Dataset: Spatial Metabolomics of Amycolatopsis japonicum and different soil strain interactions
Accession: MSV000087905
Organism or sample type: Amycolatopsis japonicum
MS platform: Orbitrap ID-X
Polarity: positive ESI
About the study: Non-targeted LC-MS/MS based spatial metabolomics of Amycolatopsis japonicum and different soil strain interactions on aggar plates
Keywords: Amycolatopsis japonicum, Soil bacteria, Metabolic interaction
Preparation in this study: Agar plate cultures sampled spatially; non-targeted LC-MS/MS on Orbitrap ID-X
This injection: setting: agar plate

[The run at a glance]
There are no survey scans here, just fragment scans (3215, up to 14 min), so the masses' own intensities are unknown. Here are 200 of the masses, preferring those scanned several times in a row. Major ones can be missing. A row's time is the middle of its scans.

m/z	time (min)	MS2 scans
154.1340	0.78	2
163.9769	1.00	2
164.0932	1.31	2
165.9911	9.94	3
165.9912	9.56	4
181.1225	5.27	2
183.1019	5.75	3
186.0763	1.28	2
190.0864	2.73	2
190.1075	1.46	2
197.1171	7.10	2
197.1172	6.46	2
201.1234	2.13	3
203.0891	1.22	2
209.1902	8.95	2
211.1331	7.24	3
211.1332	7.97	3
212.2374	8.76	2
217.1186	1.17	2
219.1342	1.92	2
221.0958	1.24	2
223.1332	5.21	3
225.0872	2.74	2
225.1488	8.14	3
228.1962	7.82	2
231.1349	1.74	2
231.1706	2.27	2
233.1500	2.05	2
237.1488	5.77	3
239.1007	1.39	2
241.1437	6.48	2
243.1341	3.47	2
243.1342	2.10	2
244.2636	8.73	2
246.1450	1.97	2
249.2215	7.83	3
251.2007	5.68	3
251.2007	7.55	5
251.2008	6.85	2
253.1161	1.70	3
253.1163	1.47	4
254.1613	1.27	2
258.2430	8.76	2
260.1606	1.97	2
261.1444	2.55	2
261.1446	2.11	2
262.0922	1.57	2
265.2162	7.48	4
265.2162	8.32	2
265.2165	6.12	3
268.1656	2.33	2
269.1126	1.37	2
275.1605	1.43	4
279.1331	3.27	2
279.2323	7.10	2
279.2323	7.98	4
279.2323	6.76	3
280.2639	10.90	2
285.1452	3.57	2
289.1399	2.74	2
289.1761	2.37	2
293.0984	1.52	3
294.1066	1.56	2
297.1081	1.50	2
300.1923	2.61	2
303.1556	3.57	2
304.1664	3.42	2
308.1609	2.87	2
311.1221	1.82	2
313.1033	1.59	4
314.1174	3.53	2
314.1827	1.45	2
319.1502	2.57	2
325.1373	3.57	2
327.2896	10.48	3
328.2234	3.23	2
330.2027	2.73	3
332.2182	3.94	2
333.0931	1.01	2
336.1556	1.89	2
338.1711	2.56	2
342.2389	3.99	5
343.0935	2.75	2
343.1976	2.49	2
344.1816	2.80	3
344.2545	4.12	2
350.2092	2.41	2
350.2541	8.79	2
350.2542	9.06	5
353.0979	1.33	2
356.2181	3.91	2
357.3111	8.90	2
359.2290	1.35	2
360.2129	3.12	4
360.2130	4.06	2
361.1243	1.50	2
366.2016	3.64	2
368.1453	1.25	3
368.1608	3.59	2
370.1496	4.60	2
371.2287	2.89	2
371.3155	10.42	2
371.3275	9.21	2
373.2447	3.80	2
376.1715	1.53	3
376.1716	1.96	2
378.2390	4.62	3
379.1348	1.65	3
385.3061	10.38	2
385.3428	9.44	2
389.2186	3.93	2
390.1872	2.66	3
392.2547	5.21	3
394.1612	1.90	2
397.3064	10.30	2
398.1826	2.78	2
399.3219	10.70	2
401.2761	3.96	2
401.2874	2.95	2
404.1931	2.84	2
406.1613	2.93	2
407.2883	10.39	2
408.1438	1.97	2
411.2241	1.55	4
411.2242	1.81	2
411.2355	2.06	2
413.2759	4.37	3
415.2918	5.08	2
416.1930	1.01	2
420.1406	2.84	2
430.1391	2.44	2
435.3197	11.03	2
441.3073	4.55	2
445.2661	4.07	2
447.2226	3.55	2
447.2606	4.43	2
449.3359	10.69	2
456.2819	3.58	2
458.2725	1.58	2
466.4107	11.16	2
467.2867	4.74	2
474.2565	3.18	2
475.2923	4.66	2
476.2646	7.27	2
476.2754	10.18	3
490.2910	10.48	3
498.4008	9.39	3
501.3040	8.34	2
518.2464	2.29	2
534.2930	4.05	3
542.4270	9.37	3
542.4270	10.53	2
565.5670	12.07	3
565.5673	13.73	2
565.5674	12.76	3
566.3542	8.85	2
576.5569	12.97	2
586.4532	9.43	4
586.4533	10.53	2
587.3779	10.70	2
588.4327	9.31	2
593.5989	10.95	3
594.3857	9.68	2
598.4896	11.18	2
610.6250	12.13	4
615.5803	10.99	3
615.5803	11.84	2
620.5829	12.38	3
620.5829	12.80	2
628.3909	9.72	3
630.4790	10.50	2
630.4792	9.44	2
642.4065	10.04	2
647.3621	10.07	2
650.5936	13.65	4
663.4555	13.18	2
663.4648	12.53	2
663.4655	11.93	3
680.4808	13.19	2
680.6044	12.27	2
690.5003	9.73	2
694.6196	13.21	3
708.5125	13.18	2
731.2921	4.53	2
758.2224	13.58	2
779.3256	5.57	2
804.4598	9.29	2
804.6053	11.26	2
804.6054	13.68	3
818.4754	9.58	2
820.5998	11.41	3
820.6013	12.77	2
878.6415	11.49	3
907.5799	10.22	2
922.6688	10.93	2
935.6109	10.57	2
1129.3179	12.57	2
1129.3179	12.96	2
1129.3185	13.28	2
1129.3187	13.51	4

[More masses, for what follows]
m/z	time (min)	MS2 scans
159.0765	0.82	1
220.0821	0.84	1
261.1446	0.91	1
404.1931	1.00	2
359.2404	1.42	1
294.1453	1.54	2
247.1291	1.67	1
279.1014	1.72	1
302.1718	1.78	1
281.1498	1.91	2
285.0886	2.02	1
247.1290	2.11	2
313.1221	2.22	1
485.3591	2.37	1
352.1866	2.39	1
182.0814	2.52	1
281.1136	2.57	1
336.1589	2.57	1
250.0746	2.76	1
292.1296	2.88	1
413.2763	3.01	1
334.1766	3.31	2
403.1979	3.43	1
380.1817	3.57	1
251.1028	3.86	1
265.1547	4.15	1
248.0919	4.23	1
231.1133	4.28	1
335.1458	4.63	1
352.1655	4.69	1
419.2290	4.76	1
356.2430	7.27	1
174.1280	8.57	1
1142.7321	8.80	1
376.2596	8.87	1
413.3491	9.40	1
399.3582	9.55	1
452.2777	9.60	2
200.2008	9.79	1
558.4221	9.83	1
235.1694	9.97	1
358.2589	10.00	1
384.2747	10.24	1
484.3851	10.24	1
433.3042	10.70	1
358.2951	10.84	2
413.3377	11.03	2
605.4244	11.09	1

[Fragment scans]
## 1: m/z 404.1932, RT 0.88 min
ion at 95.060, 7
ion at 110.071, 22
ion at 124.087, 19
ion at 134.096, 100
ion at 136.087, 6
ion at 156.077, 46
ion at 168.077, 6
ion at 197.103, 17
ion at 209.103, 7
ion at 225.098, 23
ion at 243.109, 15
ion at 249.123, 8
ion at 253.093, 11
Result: [M+H]+ of C19H25N5O5; a weak lead is CNC(Cc1ccccc1)C(=O)NC(CNC(Cc1c[nH]cn1)C(=O)O)C(=O)O or something close to it. Estimated probability 0.68. Likely class: Carboxylic acids and derivatives.
Peak assignments:
  253.093: C10H13N4O4+
  249.123: C13H17N2O3+
  243.109: C9H15N4O4+
  225.098: C9H13N4O3+
  209.103: C9H13N4O2+
  197.103: C8H13N4O2+
  168.077: C7H10N3O2+
  156.077: C6H10N3O2+
  136.087: C7H10N3+
  134.096: C9H12N+
  124.087: C6H10N3+
  110.071: C5H8N3+
  95.060: C5H7N2+

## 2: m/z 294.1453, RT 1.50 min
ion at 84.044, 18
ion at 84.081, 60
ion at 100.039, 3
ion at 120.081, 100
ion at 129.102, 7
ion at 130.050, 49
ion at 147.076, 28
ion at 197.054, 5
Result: C14H19N3O4, [M+H]+: Phe-Gln or an isomer (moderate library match). NC(=O)CCC(NC(=O)C(N)Cc1ccccc1)C(=O)O.
Peak assignments:
  147.076: C5H11N2O3+
  130.050: C5H8NO3+
  129.102: C6H13N2O+
  120.081: C8H10N+
  84.081: C5H10N+
  84.044: C4H6NO+

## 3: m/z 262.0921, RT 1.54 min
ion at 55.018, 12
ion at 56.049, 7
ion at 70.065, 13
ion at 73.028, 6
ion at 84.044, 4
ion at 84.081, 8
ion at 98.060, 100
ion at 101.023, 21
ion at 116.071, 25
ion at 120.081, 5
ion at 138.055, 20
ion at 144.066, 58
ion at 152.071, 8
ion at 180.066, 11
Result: [M+H]+ of C10H15NO7, probably 2-(3-carboxypropanoylamino)hexanedioic acid, O=C(O)CCCC(NC(=O)CCC(=O)O)C(=O)O. Estimated probability 0.74. Likely class: Carboxylic acids and derivatives.
Ranked candidates for C10H15NO7 [M+H]+:
  2-(3-carboxypropanoylamino)hexanedioic acid, O=C(O)CCCC(NC(=O)CCC(=O)O)C(=O)O, p=74%
  something else, p=26%
Peak assignments:
  180.066: C9H10NO3+
  152.071: C8H10NO2+
  144.066: C6H10NO3+
  138.055: C7H8NO2+
  120.081: C8H10N+
  116.071: C5H10NO2+
  101.023: C4H5O3+
  98.060: C5H8NO+
  84.081: C5H10N+
  84.044: C4H6NO+
  73.028: C3H5O2+
  70.065: C4H8N+
  56.049: C3H6N+
  55.018: C3H3O+

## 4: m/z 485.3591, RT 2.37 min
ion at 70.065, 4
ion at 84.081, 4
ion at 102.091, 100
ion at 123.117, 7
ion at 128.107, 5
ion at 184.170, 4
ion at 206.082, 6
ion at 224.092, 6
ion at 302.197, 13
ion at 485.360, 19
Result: [M+H]+ of C26H48N2O6, probably CC1(C)CC(OC(=O)CCC(=O)OC2CC(C)(C)N(CCO)C(C)(C)C2)CC(C)(C)N1CCO. Estimated probability 0.71.
Ranked candidates for C26H48N2O6 [M+H]+:
  CC1(C)CC(OC(=O)CCC(=O)OC2CC(C)(C)N(CCO)C(C)(C)C2)CC(C)(C)N1CCO, p=71%
  CCON1C(C)(C)CC(OC(=O)CCC(=O)OC2CC(C)(C)N(OCC)C(C)(C)C2)CC1(C)C, p=4%
  something else, p=25%
Peak assignments:
  485.360: precursor
  302.197: C15H28NO5+
  224.092: C11H14NO4+
  206.082: C11H12NO3+
  184.170: C11H22NO+
  128.107: C7H14NO+
  123.117: C9H15+
  102.091: C5H12NO+
  70.065: C4H8N+

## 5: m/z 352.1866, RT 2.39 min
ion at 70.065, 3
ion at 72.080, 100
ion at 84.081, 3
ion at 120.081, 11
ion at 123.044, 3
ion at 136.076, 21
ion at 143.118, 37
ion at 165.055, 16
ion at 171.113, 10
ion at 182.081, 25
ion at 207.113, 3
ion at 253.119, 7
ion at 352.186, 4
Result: [M+H]+ of C17H25N3O5; a weak lead is Val-Ala-Tyr, CC(NC(=O)C(N)C(C)C)C(=O)NC(Cc1ccc(O)cc1)C(=O)O or something close to it. Estimated probability 0.54. Likely class: Polypeptides.
Peak assignments:
  352.186: precursor
  253.119: C12H17N2O4+ (loss of C5H9NO)
  182.081: C9H12NO3+
  171.113: C8H15N2O2+
  165.055: C9H9O3+
  143.118: C7H15N2O+
  136.076: C8H10NO+
  120.081: C8H10N+
  72.080: C4H10N+

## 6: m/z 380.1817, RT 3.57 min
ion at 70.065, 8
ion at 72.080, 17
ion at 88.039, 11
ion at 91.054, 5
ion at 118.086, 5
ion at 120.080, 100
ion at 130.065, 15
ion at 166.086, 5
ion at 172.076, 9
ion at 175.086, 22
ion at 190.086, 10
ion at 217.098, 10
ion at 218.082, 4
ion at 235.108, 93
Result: [M+H]+ of C18H25N3O6; a weak lead is Asp-Phe-Val, CC(C)C(NC(=O)C(Cc1ccccc1)NC(=O)C(N)CC(=O)O)C(=O)O or something close to it. Estimated probability 0.66. Likely class: Polypeptides.
Peak assignments:
  235.108: C12H15N2O3+
  218.082: C12H12NO3+
  217.098: C12H13N2O2+
  190.086: C11H12NO2+
  175.086: C10H11N2O+
  172.076: C11H10NO+
  166.086: C9H12NO2+
  130.065: C9H8N+
  120.080: C8H10N+
  118.086: C5H12NO2+
  91.054: C7H7+
  88.039: C3H6NO2+
  72.080: C4H10N+
  70.065: C4H8N+

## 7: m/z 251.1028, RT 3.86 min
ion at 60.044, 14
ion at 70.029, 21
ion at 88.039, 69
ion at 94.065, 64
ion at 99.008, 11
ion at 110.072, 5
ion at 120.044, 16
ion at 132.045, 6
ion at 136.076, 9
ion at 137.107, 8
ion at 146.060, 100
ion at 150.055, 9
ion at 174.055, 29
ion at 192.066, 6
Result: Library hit: CC(=O)NC(CC(=O)c1ccccc1N)C(=O)O; C12H14N2O4; [M+H]+.
Peak assignments:
  192.066: C10H10NO3+ (loss of C2H5NO)
  174.055: C10H8NO2+ (loss of C2H7NO2)
  150.055: C8H8NO2+
  146.060: C9H8NO+
  136.076: C8H10NO+
  132.045: C8H6NO+
  120.044: C7H6NO+
  99.008: C4H3O3+
  94.065: C6H8N+
  88.039: C3H6NO2+
  70.029: C3H4NO+
  60.044: C2H6NO+

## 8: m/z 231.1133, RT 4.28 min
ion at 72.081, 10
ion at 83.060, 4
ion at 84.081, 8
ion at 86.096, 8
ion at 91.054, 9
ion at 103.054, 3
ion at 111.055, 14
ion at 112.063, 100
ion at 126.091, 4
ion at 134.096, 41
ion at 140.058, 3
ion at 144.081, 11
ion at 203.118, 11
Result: [M+H]+ of C13H14N2O2; best candidate, uncertain: Streptodiketopiperazine B, C=C1NC(=O)C(Cc2ccccc2)N(C)C1=O. Estimated probability 0.53.
Ranked candidates for C13H14N2O2 [M+H]+:
  Streptodiketopiperazine B, C=C1NC(=O)C(Cc2ccccc2)N(C)C1=O, p=53%
  C=C1C(=O)NC(Cc2ccccc2)C(=O)N1C (in silico), p=5%
  something else, p=42%
Peak assignments:
  203.118: C12H15N2O+ (loss of CO)
  144.081: C10H10N+ (loss of C3H5NO2)
  134.096: C9H12N+ (loss of C4H3NO2)
  126.091: C7H12NO+
  111.055: C5H7N2O+
  91.054: C7H7+
  84.081: C5H10N+
  72.081: C4H10N+

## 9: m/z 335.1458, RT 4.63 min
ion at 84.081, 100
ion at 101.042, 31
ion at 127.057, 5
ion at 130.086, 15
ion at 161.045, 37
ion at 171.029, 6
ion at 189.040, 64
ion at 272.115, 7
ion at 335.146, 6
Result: [M+H]+ of C14H26N2O3S2, probably Lipoyllysine, NC(CCCCNC(=O)CCCCC1CCSS1)C(=O)O. Estimated probability 0.72. Likely class: Dithiolanes.
Ranked candidates for C14H26N2O3S2 [M+H]+:
  Lipoyllysine, NC(CCCCNC(=O)CCCCC1CCSS1)C(=O)O, p=72%
  6-amino-2-[5-(dithiolan-3-yl)pentanoylamino]hexanoic acid, NCCCCC(NC(=O)CCCCC1CCSS1)C(=O)O, p=4%
  something else, p=24%
Peak assignments:
  335.146: precursor
  272.115: C13H22NOS2+ (loss of CH5NO2)
  189.040: C8H13OS2+
  171.029: C8H11S2+
  161.045: C7H13S2+
  130.086: C6H12NO2+
  127.057: C7H11S+
  101.042: C5H9S+
  84.081: C5H10N+

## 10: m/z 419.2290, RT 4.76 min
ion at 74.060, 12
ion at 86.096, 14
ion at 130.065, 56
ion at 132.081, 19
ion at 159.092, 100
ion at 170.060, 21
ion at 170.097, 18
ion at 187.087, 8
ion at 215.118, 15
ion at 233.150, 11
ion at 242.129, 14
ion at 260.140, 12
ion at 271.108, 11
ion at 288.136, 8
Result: [M+H]+ of C21H30N4O5; a weak lead is CC(C)CC(NC(=O)C(NC(=O)C(N)Cc1c[nH]c2ccccc12)C(C)O)C(=O)O or something close to it. Estimated probability 0.52.
Ranked candidates for C21H30N4O5 [M+H]+:
  CC(C)CC(NC(=O)C(NC(=O)C(N)Cc1c[nH]c2ccccc12)C(C)O)C(=O)O, p=36%
  CCC(C)C(NC(=O)C(NC(=O)C(N)Cc1c[nH]c2ccccc12)C(C)O)C(=O)O, p=7%
  something else, p=57%
Peak assignments:
  271.108: C15H15N2O3+
  260.140: C14H18N3O2+
  242.129: C14H16N3O+
  215.118: C13H15N2O+
  187.087: C11H11N2O+
  170.097: C12H12N+
  170.060: C11H8NO+
  159.092: C10H11N2+
  132.081: C9H10N+
  130.065: C9H8N+
  86.096: C5H12N+
  74.060: C3H8NO+

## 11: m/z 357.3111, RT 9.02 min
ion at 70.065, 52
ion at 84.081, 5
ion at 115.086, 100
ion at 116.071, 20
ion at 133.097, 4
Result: Formula C20H40N2O3, ion [M+H]+. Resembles 2,5-diaminopentanoic acid pentadecanoic acid (CCCCCCCCCCCCCCC(=O)NC(CCCN)C(=O)O) but not peak for peak; possibly an isomer. The spectrum does not place double bonds or branches.
Peak assignments:
  133.097: C5H13N2O2+
  116.071: C5H10NO2+
  115.086: C5H11N2O+
  70.065: C4H8N+

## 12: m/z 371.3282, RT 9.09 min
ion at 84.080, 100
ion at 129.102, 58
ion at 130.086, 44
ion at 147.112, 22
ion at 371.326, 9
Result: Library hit: CCCCCCCCCCCCCCC(=O)NC(CCCCN)C(=O)O; C21H42N2O3; [M+H]+. Chain isomers are possible.
Peak assignments:
  371.326: precursor
  147.112: C6H15N2O2+
  130.086: C6H12NO2+
  129.102: C6H13N2O+
  84.080: C5H10N+

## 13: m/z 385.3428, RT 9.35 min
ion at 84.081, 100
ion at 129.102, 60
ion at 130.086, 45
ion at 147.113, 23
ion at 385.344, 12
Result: Lys-C16:0, C22H44N2O3, [M+H]+, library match (level 2). SMILES CCCCCCCCCCCCCCCC(=O)NC(CCCCN)C(=O)O The isomer CCCCCCCCCCCCCCCC(=O)NCCCCC(N)C(=O)O fits about as well. (Organic acids and derivatives > Carboxylic acids and derivatives).
Peak assignments:
  385.344: precursor
  147.113: C6H15N2O2+
  130.086: C6H12NO2+
  129.102: C6H13N2O+
  84.081: C5H10N+

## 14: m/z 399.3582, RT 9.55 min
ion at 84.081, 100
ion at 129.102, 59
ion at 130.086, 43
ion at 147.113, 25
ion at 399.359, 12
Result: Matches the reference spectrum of Lys-C17:0. Formula C23H46N2O3, ion [M+H]+, structure CCCCCCCCCCCCCCCCC(=O)NC(CCCCN)C(=O)O. Chain, branch and double-bond positions are not determined.
Peak assignments:
  399.359: precursor
  147.113: C6H15N2O2+
  130.086: C6H12NO2+
  129.102: C6H13N2O+
  84.081: C5H10N+

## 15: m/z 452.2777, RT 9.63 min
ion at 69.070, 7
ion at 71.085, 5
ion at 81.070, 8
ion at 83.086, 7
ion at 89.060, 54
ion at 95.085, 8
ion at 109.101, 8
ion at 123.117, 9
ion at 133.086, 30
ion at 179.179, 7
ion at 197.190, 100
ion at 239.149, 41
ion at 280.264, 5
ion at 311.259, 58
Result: Level 3: LPE 16:1 | C21H42NO7P | [M+H]+. Double-bond position and branching are not determined.
Peak assignments:
  311.259: C19H35O3+
  280.264: C18H34NO+
  197.190: C13H25O+
  179.179: C13H23+
  133.086: C6H13O3+
  123.117: C9H15+
  109.101: C8H13+
  95.085: C7H11+
  89.060: C4H9O2+
  83.086: C6H11+
  81.070: C6H9+
  71.085: C5H11+
  69.070: C5H9+

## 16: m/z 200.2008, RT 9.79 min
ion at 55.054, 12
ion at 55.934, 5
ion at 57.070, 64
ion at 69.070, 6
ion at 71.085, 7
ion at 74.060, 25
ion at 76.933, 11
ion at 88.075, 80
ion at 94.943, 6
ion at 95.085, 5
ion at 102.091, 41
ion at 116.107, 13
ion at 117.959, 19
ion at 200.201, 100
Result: [M+H]+ of C12H25NO; probably Dodecanamide, CCCCCCCCCCCC(N)=O or a near isomer. Estimated probability 0.75. Likely class: Fatty Acyls.
Peak assignments:
  200.201: precursor
  116.107: C6H14NO+ (loss of C6H12)
  102.091: C5H12NO+ (loss of C7H14)
  95.085: C7H11+
  88.075: C4H10NO+
  74.060: C3H8NO+
  71.085: C5H11+
  69.070: C5H9+
  57.070: C4H9+
  55.054: C4H7+

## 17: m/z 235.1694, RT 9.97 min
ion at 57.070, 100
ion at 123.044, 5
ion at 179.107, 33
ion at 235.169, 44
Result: [M+H]+ of C15H22O2, probably 3,5-Ditert-butyl-4-hydroxybenzaldehyde, CC(C)(C)c1cc(C=O)cc(C(C)(C)C)c1O. Estimated probability 0.82.
Ranked candidates for C15H22O2 [M+H]+:
  3,5-Ditert-butyl-4-hydroxybenzaldehyde, CC(C)(C)c1cc(C=O)cc(C(C)(C)C)c1O, p=82%
  3,5-Di-tert-butylsalicylaldehyde, CC(C)(C)c1cc(C=O)c(O)c(C(C)(C)C)c1, p=6%
  something else, p=12%
Peak assignments:
  235.169: precursor
  179.107: C11H15O2+ (loss of C4H8)
  123.044: C7H7O2+
  57.070: C4H9+

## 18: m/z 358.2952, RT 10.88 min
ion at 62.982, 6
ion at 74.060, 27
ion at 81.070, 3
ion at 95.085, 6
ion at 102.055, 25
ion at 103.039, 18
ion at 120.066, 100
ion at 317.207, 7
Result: [M+H]+, C20H39NO4, CCCCCCCCCCCCCCCC(=O)NC(C(=O)O)C(C)O, Thr-C16:0 [level 2] Could also be CCCCCCCCCCCCCCCC(=O)NC(CCO)C(=O)O.
Peak assignments:
  120.066: C4H10NO3+
  102.055: C4H8NO2+
  95.085: C7H11+
  81.070: C6H9+
  74.060: C3H8NO+

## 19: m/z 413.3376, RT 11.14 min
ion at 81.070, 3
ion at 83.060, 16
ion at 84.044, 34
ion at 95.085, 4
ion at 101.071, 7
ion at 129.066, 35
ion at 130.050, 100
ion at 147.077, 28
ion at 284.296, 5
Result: Level 2: C23H44N2O4 | [M+H]+ | CCCCCCCCCCCCCCCCCC(=O)NC(CCC(N)=O)C(=O)O The spectrum does not place double bonds or branches.
Peak assignments:
  147.077: C5H11N2O3+
  130.050: C5H8NO3+
  129.066: C5H9N2O2+
  101.071: C4H9N2O+
  95.085: C7H11+
  84.044: C4H6NO+
  83.060: C4H7N2+
  81.070: C6H9+

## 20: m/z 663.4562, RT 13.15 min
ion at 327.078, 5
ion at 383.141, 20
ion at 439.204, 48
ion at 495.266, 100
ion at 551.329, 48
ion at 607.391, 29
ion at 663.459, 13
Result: [M+H]+ of Tris(2,4-di-tert-butylphenyl)phosphate (C42H63O4P); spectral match. CC(C)(C)c1ccc(OP(=O)(Oc2ccc(C(C)(C)C)cc2C(C)(C)C)Oc2ccc(C(C)(C)C)cc2C(C)(C)C)c(C(C)(C)C)c1 Stereochemistry is not determined.
Peak assignments:
  663.459: precursor
  607.391: C38H56O4P+ (loss of C4H8)
  551.329: C34H48O4P+
  495.266: C30H40O4P+
  439.204: C26H32O4P+
  383.141: C22H24O4P+

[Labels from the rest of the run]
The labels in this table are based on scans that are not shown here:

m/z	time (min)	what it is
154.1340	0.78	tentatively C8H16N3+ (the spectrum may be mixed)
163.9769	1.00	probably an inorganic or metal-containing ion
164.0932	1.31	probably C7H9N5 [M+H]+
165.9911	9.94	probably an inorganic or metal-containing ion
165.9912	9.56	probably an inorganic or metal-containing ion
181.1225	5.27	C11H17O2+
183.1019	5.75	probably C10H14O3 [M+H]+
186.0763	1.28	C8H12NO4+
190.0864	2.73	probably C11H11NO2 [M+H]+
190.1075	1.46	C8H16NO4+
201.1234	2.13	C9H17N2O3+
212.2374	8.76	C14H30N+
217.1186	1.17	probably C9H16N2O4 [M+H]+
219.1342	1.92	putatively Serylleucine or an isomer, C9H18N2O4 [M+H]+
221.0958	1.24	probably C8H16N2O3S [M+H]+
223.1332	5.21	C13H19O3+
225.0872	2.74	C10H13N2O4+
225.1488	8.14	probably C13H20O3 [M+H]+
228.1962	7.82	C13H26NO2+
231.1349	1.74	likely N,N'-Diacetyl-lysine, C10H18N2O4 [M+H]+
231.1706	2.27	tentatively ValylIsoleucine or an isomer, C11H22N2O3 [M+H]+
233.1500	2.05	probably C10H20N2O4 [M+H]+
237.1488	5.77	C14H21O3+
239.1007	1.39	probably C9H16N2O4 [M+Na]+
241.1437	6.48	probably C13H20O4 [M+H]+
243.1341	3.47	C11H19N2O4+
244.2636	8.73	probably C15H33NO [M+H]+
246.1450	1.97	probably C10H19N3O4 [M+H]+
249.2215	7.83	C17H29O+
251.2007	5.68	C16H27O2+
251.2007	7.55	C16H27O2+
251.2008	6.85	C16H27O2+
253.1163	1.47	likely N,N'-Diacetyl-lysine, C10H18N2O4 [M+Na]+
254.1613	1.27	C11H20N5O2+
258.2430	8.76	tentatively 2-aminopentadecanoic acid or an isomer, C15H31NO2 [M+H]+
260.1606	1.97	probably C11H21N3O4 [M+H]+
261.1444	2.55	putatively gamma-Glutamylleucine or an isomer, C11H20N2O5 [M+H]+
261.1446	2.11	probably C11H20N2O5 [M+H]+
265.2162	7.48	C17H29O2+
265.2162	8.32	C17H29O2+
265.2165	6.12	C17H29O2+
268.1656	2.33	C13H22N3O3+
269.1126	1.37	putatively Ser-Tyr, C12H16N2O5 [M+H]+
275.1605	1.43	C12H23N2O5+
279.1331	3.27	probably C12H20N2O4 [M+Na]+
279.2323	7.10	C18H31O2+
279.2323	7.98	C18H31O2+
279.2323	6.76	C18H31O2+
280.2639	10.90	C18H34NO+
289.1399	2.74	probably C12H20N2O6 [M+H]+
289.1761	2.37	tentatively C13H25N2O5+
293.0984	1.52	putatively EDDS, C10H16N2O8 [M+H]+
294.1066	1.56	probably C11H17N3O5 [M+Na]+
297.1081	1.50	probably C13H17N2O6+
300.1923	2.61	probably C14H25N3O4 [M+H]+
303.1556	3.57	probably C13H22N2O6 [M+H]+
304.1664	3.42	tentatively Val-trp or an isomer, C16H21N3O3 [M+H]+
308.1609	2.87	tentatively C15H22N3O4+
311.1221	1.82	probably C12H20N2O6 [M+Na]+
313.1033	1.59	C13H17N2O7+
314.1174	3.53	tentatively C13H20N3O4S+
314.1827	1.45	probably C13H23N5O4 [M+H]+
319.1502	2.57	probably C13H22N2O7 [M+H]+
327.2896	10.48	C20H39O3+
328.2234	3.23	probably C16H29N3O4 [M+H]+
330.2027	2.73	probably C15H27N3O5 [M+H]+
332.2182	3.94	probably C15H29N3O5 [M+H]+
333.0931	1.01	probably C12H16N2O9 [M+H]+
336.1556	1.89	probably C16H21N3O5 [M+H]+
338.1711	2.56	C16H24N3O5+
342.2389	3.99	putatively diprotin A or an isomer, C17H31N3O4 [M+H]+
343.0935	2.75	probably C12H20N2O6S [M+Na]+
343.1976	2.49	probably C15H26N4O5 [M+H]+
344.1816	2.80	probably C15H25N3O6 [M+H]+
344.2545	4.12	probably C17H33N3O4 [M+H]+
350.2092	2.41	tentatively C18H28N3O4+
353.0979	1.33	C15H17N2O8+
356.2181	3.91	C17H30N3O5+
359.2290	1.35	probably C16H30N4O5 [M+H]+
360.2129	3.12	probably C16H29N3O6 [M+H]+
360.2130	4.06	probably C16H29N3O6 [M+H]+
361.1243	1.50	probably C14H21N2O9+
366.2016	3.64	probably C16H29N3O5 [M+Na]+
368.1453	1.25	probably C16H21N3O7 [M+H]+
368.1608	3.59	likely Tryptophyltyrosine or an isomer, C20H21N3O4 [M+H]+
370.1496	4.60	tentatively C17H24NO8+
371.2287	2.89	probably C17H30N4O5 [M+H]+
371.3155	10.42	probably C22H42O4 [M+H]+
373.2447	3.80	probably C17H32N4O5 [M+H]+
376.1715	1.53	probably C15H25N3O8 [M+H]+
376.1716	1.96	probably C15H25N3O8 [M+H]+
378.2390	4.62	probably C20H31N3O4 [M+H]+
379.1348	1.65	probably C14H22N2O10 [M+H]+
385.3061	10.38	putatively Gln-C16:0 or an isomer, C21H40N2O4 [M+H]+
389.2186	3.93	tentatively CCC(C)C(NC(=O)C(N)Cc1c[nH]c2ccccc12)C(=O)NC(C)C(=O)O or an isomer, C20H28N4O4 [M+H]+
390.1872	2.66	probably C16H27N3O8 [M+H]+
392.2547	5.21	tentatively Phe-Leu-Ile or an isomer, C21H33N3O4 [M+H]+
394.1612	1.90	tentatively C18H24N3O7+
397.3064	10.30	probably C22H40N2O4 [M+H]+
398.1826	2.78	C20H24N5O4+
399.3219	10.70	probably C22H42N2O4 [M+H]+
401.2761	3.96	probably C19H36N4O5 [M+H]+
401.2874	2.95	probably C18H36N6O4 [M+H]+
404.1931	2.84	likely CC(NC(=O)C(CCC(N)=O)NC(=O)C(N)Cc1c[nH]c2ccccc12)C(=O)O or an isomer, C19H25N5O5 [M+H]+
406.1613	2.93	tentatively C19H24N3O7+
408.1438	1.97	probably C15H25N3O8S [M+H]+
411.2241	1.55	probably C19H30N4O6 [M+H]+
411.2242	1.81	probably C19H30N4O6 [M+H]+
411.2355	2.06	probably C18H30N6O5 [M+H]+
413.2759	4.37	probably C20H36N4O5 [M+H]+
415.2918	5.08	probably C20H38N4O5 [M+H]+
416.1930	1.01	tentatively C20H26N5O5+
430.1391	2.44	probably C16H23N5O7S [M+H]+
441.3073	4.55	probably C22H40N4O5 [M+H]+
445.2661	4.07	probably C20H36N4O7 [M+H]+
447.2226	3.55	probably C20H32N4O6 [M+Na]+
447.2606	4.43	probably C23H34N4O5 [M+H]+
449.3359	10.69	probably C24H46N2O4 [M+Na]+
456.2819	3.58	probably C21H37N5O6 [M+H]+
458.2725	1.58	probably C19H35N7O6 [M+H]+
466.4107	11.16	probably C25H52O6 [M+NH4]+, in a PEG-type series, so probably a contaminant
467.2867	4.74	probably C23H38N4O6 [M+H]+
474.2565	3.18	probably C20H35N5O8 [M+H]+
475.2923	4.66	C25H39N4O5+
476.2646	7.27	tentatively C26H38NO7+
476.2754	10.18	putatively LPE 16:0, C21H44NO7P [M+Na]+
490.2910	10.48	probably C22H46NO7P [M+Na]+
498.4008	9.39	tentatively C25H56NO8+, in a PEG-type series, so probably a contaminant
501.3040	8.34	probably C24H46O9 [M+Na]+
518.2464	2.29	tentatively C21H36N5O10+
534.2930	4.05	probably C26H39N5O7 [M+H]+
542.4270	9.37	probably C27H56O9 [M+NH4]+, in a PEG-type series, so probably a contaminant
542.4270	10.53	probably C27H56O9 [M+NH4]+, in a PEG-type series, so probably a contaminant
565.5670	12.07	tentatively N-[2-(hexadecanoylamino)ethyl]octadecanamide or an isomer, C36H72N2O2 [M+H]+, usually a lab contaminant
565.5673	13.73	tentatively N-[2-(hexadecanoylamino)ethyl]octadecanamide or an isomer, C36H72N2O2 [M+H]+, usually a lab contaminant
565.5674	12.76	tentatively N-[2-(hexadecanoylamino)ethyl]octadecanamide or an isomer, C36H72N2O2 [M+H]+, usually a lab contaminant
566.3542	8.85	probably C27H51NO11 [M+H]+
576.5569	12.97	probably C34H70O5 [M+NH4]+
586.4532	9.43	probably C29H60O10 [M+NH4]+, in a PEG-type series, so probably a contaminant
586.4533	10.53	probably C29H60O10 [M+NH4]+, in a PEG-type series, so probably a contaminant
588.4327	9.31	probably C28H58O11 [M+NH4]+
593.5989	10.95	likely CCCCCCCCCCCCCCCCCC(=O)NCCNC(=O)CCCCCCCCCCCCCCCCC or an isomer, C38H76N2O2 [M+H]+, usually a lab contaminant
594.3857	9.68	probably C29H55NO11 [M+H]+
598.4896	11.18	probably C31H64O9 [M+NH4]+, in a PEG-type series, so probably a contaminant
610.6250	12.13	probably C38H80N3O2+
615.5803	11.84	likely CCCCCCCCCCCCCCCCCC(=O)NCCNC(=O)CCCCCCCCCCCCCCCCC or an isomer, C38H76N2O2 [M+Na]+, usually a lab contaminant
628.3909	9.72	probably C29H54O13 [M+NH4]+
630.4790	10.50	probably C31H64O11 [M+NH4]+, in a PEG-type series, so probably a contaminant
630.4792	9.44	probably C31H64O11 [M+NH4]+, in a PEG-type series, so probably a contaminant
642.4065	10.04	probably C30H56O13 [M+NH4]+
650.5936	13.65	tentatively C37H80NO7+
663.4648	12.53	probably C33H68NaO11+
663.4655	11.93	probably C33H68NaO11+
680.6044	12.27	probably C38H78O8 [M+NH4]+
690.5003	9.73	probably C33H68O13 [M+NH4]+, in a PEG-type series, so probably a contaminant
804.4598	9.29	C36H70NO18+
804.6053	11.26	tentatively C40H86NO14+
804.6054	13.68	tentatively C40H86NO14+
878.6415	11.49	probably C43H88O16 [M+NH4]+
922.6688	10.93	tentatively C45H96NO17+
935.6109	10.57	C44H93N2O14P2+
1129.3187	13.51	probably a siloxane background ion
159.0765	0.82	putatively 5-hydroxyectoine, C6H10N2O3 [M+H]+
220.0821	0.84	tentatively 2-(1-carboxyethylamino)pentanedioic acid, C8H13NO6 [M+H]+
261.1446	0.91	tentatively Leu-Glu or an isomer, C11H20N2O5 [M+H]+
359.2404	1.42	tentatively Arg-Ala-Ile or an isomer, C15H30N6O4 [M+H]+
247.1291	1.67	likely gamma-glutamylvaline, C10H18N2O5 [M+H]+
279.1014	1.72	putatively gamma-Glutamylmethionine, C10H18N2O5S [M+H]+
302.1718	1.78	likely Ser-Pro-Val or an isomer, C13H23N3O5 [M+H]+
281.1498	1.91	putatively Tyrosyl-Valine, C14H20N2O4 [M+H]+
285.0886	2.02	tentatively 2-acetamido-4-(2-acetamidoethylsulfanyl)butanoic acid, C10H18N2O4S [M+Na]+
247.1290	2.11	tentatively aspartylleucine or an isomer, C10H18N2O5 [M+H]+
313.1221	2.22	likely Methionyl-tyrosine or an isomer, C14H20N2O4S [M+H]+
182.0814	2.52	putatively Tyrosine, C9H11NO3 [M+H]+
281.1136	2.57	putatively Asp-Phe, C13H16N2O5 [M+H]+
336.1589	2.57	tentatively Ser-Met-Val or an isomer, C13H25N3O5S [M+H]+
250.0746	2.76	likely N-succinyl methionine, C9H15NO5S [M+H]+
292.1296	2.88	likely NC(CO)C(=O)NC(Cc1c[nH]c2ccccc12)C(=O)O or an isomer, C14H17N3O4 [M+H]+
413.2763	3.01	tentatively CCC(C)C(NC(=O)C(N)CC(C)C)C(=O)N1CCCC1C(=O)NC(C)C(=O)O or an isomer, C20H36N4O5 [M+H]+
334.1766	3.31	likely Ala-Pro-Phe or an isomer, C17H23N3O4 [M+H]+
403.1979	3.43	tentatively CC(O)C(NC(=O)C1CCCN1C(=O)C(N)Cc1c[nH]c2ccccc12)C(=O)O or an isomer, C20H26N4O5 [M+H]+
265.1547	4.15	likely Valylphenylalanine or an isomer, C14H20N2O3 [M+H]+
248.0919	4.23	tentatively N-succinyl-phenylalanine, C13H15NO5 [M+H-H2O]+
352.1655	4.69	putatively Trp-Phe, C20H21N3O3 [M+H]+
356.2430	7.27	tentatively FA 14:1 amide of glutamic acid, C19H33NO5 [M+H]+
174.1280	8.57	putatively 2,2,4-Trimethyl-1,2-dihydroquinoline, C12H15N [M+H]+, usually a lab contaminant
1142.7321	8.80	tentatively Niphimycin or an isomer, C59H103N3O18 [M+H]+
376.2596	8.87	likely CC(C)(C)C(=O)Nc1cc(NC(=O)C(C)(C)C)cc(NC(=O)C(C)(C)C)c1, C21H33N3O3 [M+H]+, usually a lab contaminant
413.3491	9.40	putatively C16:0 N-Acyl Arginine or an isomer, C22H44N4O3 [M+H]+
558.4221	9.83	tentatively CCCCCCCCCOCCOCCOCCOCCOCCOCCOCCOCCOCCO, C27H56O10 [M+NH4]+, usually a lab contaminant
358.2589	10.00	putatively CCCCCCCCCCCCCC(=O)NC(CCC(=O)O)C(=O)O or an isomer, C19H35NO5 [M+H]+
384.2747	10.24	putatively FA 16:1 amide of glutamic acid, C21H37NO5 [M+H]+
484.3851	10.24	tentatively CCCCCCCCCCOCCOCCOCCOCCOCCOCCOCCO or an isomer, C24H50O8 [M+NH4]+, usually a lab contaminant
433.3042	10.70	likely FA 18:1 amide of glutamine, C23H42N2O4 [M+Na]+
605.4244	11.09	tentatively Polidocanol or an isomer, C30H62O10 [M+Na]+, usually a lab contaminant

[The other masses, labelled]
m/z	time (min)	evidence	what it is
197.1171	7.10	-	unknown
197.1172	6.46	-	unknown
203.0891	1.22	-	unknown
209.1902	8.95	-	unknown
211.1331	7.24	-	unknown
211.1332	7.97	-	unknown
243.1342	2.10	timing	probably [M+H-H2O]+ of the molecule that gives 261.1446 (C11H20N2O5)
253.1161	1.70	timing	probably [M+Na]+ of the molecule that gives 231.1349 (likely N,N'-Diacetyl-lysine)
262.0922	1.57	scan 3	likely 2-(3-carboxypropanoylamino)hexanedioic acid, C10H15NO7 [M+H]+
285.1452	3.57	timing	probably [M+H-H2O]+ of the molecule that gives 303.1556 (C13H22N2O6)
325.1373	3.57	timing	probably [M+Na]+ of the molecule that gives 303.1556 (C13H22N2O6)
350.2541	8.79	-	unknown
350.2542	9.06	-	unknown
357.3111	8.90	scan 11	tentatively 2,5-diaminopentanoic acid pentadecanoic acid or an isomer, C20H40N2O3 [M+H]+
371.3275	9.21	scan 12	putatively CCCCCCCCCCCCCCC(=O)NC(CCCCN)C(=O)O or an isomer, C21H42N2O3 [M+H]+
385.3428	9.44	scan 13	putatively Lys-C16:0 or an isomer, C22H44N2O3 [M+H]+
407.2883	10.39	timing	probably [M+Na]+ of the molecule that gives 385.3061 (putatively Gln-C16:0 or an isomer)
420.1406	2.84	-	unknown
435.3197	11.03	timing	probably [M+Na]+ of the molecule that gives 413.3377 (putatively CCCCCCCCCCCCCCCCCC(=O)NC(CCC(N)=O)C(=O)O or an isomer)
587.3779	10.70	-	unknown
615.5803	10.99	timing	probably [M+Na]+ of the molecule that gives 593.5989 (C38H76N2O2), usually a lab contaminant
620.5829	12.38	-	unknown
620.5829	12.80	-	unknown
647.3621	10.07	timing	probably [M+Na]+ of the molecule that gives 642.4065 (C30H56O13)
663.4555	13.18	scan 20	putatively Tris(2,4-di-tert-butylphenyl)phosphate, C42H63O4P [M+H]+, usually a lab contaminant
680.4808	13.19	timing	probably [M+NH4]+ of the molecule that gives 663.4555 (putatively Tris(2,4-di-tert-butylphenyl)phosphate), usually a lab contaminant
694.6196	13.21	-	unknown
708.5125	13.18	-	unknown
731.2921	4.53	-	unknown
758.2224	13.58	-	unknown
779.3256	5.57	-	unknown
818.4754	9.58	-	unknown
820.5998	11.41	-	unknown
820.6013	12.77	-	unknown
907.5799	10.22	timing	probably [2M+H]+ of the molecule that gives 476.2754 (putatively LPE 16:0)
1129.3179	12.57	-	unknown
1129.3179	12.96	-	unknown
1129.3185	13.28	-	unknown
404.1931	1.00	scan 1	tentatively CNC(Cc1ccccc1)C(=O)NC(CNC(Cc1c[nH]cn1)C(=O)O)C(=O)O or an isomer, C19H25N5O5 [M+H]+
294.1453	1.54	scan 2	tentatively Phe-Gln or an isomer, C14H19N3O4 [M+H]+
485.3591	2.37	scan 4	likely CC1(C)CC(OC(=O)CCC(=O)OC2CC(C)(C)N(CCO)C(C)(C)C2)CC(C)(C)N1CCO, C26H48N2O6 [M+H]+, usually a lab contaminant
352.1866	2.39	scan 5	tentatively Val-Ala-Tyr or an isomer, C17H25N3O5 [M+H]+
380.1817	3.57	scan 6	tentatively Asp-Phe-Val or an isomer, C18H25N3O6 [M+H]+
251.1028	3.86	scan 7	putatively CC(=O)NC(CC(=O)c1ccccc1N)C(=O)O, C12H14N2O4 [M+H]+
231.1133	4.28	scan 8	tentatively Streptodiketopiperazine B, C13H14N2O2 [M+H]+
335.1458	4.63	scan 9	likely Lipoyllysine, C14H26N2O3S2 [M+H]+
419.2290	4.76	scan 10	tentatively CC(C)CC(NC(=O)C(NC(=O)C(N)Cc1c[nH]c2ccccc12)C(C)O)C(=O)O or an isomer, C21H30N4O5 [M+H]+
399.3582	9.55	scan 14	putatively Lys-C17:0 or an isomer, C23H46N2O3 [M+H]+
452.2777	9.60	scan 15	LPE 16:1, C21H42NO7P [M+H]+
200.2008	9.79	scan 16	likely Dodecanamide or an isomer, C12H25NO [M+H]+, usually a lab contaminant
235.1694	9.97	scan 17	likely 3,5-Ditert-butyl-4-hydroxybenzaldehyde, C15H22O2 [M+H]+, usually a lab contaminant
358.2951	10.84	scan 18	putatively Thr-C16:0 or an isomer, C20H39NO4 [M+H]+
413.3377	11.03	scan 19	putatively CCCCCCCCCCCCCCCCCC(=O)NC(CCC(N)=O)C(=O)O or an isomer, C23H44N2O4 [M+H]+

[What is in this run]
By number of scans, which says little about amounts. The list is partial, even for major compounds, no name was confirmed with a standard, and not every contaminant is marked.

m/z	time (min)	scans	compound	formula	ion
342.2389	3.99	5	putatively diprotin A or an isomer	C17H31N3O4	[M+H]+
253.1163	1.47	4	likely N,N'-Diacetyl-lysine	C10H18N2O4	[M+Na]+
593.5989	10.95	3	likely CCCCCCCCCCCCCCCCCC(=O)NCCNC(=O)CCCCCCCCCCCCCCCCC or an isomer, usually a lab contaminant	C38H76N2O2	[M+H]+
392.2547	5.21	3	tentatively Phe-Leu-Ile or an isomer	C21H33N3O4	[M+H]+
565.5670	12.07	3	tentatively N-[2-(hexadecanoylamino)ethyl]octadecanamide or an isomer, usually a lab contaminant	C36H72N2O2	[M+H]+
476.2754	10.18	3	putatively LPE 16:0	C21H44NO7P	[M+Na]+
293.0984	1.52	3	putatively EDDS	C10H16N2O8	[M+H]+
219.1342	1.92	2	putatively Serylleucine or an isomer	C9H18N2O4	[M+H]+
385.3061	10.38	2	putatively Gln-C16:0 or an isomer	C21H40N2O4	[M+H]+
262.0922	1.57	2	likely 2-(3-carboxypropanoylamino)hexanedioic acid	C10H15NO7	[M+H]+
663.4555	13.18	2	putatively Tris(2,4-di-tert-butylphenyl)phosphate, usually a lab contaminant	C42H63O4P	[M+H]+
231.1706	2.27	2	tentatively ValylIsoleucine or an isomer	C11H22N2O3	[M+H]+
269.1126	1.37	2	putatively Ser-Tyr	C12H16N2O5	[M+H]+
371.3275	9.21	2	putatively CCCCCCCCCCCCCCC(=O)NC(CCCCN)C(=O)O or an isomer	C21H42N2O3	[M+H]+
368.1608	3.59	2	likely Tryptophyltyrosine or an isomer	C20H21N3O4	[M+H]+
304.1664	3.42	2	tentatively Val-trp or an isomer	C16H21N3O3	[M+H]+
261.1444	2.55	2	putatively gamma-Glutamylleucine or an isomer	C11H20N2O5	[M+H]+
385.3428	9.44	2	putatively Lys-C16:0 or an isomer	C22H44N2O3	[M+H]+
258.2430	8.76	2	tentatively 2-aminopentadecanoic acid or an isomer	C15H31NO2	[M+H]+
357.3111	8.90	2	tentatively 2,5-diaminopentanoic acid pentadecanoic acid or an isomer	C20H40N2O3	[M+H]+
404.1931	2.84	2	likely CC(NC(=O)C(CCC(N)=O)NC(=O)C(N)Cc1c[nH]c2ccccc12)C(=O)O or an isomer	C19H25N5O5	[M+H]+
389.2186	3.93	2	tentatively CCC(C)C(NC(=O)C(N)Cc1c[nH]c2ccccc12)C(=O)NC(C)C(=O)O or an isomer	C20H28N4O4	[M+H]+
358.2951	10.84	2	putatively Thr-C16:0 or an isomer	C20H39NO4	[M+H]+
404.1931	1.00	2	tentatively CNC(Cc1ccccc1)C(=O)NC(CNC(Cc1c[nH]cn1)C(=O)O)C(=O)O or an isomer	C19H25N5O5	[M+H]+
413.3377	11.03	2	putatively CCCCCCCCCCCCCCCCCC(=O)NC(CCC(N)=O)C(=O)O or an isomer	C23H44N2O4	[M+H]+
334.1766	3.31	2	likely Ala-Pro-Phe or an isomer	C17H23N3O4	[M+H]+
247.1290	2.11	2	tentatively aspartylleucine or an isomer	C10H18N2O5	[M+H]+
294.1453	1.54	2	tentatively Phe-Gln or an isomer	C14H19N3O4	[M+H]+
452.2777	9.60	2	LPE 16:1	C21H42NO7P	[M+H]+
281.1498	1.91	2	putatively Tyrosyl-Valine	C14H20N2O4	[M+H]+
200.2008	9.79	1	likely Dodecanamide or an isomer, usually a lab contaminant	C12H25NO	[M+H]+
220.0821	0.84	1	tentatively 2-(1-carboxyethylamino)pentanedioic acid	C8H13NO6	[M+H]+
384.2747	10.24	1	putatively FA 16:1 amide of glutamic acid	C21H37NO5	[M+H]+
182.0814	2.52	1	putatively Tyrosine	C9H11NO3	[M+H]+
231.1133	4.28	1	tentatively Streptodiketopiperazine B	C13H14N2O2	[M+H]+
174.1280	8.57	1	putatively 2,2,4-Trimethyl-1,2-dihydroquinoline, usually a lab contaminant	C12H15N	[M+H]+
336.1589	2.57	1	tentatively Ser-Met-Val or an isomer	C13H25N3O5S	[M+H]+
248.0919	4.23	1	tentatively N-succinyl-phenylalanine	C13H15NO5	[M+H-H2O]+
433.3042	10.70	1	likely FA 18:1 amide of glutamine	C23H42N2O4	[M+Na]+
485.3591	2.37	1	likely CC1(C)CC(OC(=O)CCC(=O)OC2CC(C)(C)N(CCO)C(C)(C)C2)CC(C)(C)N1CCO, usually a lab contaminant	C26H48N2O6	[M+H]+
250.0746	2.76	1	likely N-succinyl methionine	C9H15NO5S	[M+H]+
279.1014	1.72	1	putatively gamma-Glutamylmethionine	C10H18N2O5S	[M+H]+
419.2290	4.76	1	tentatively CC(C)CC(NC(=O)C(NC(=O)C(N)Cc1c[nH]c2ccccc12)C(C)O)C(=O)O or an isomer	C21H30N4O5	[M+H]+
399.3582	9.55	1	putatively Lys-C17:0 or an isomer	C23H46N2O3	[M+H]+
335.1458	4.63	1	likely Lipoyllysine	C14H26N2O3S2	[M+H]+
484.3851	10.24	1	tentatively CCCCCCCCCCOCCOCCOCCOCCOCCOCCOCCO or an isomer, usually a lab contaminant	C24H50O8	[M+NH4]+
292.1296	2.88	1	likely NC(CO)C(=O)NC(Cc1c[nH]c2ccccc12)C(=O)O or an isomer	C14H17N3O4	[M+H]+
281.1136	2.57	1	putatively Asp-Phe	C13H16N2O5	[M+H]+
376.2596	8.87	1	likely CC(C)(C)C(=O)Nc1cc(NC(=O)C(C)(C)C)cc(NC(=O)C(C)(C)C)c1, usually a lab contaminant	C21H33N3O3	[M+H]+
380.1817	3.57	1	tentatively Asp-Phe-Val or an isomer	C18H25N3O6	[M+H]+
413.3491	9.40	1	putatively C16:0 N-Acyl Arginine or an isomer	C22H44N4O3	[M+H]+
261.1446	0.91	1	tentatively Leu-Glu or an isomer	C11H20N2O5	[M+H]+
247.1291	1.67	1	likely gamma-glutamylvaline	C10H18N2O5	[M+H]+
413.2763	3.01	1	tentatively CCC(C)C(NC(=O)C(N)CC(C)C)C(=O)N1CCCC1C(=O)NC(C)C(=O)O or an isomer	C20H36N4O5	[M+H]+
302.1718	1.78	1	likely Ser-Pro-Val or an isomer	C13H23N3O5	[M+H]+
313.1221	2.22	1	likely Methionyl-tyrosine or an isomer	C14H20N2O4S	[M+H]+
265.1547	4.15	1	likely Valylphenylalanine or an isomer	C14H20N2O3	[M+H]+
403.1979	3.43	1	tentatively CC(O)C(NC(=O)C1CCCN1C(=O)C(N)Cc1c[nH]c2ccccc12)C(=O)O or an isomer	C20H26N4O5	[M+H]+
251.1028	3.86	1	putatively CC(=O)NC(CC(=O)c1ccccc1N)C(=O)O	C12H14N2O4	[M+H]+
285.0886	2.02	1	tentatively 2-acetamido-4-(2-acetamidoethylsulfanyl)butanoic acid	C10H18N2O4S	[M+Na]+
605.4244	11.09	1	tentatively Polidocanol or an isomer, usually a lab contaminant	C30H62O10	[M+Na]+
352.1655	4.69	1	putatively Trp-Phe	C20H21N3O3	[M+H]+
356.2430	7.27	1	tentatively FA 14:1 amide of glutamic acid	C19H33NO5	[M+H]+
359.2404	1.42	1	tentatively Arg-Ala-Ile or an isomer	C15H30N6O4	[M+H]+
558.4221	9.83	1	tentatively CCCCCCCCCOCCOCCOCCOCCOCCOCCOCCOCCOCCO, usually a lab contaminant	C27H56O10	[M+NH4]+
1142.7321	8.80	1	tentatively Niphimycin or an isomer	C59H103N3O18	[M+H]+
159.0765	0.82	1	putatively 5-hydroxyectoine	C6H10N2O3	[M+H]+
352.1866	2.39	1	tentatively Val-Ala-Tyr or an isomer	C17H25N3O5	[M+H]+
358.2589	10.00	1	putatively CCCCCCCCCCCCCC(=O)NC(CCC(=O)O)C(=O)O or an isomer	C19H35NO5	[M+H]+
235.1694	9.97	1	likely 3,5-Ditert-butyl-4-hydroxybenzaldehyde, usually a lab contaminant	C15H22O2	[M+H]+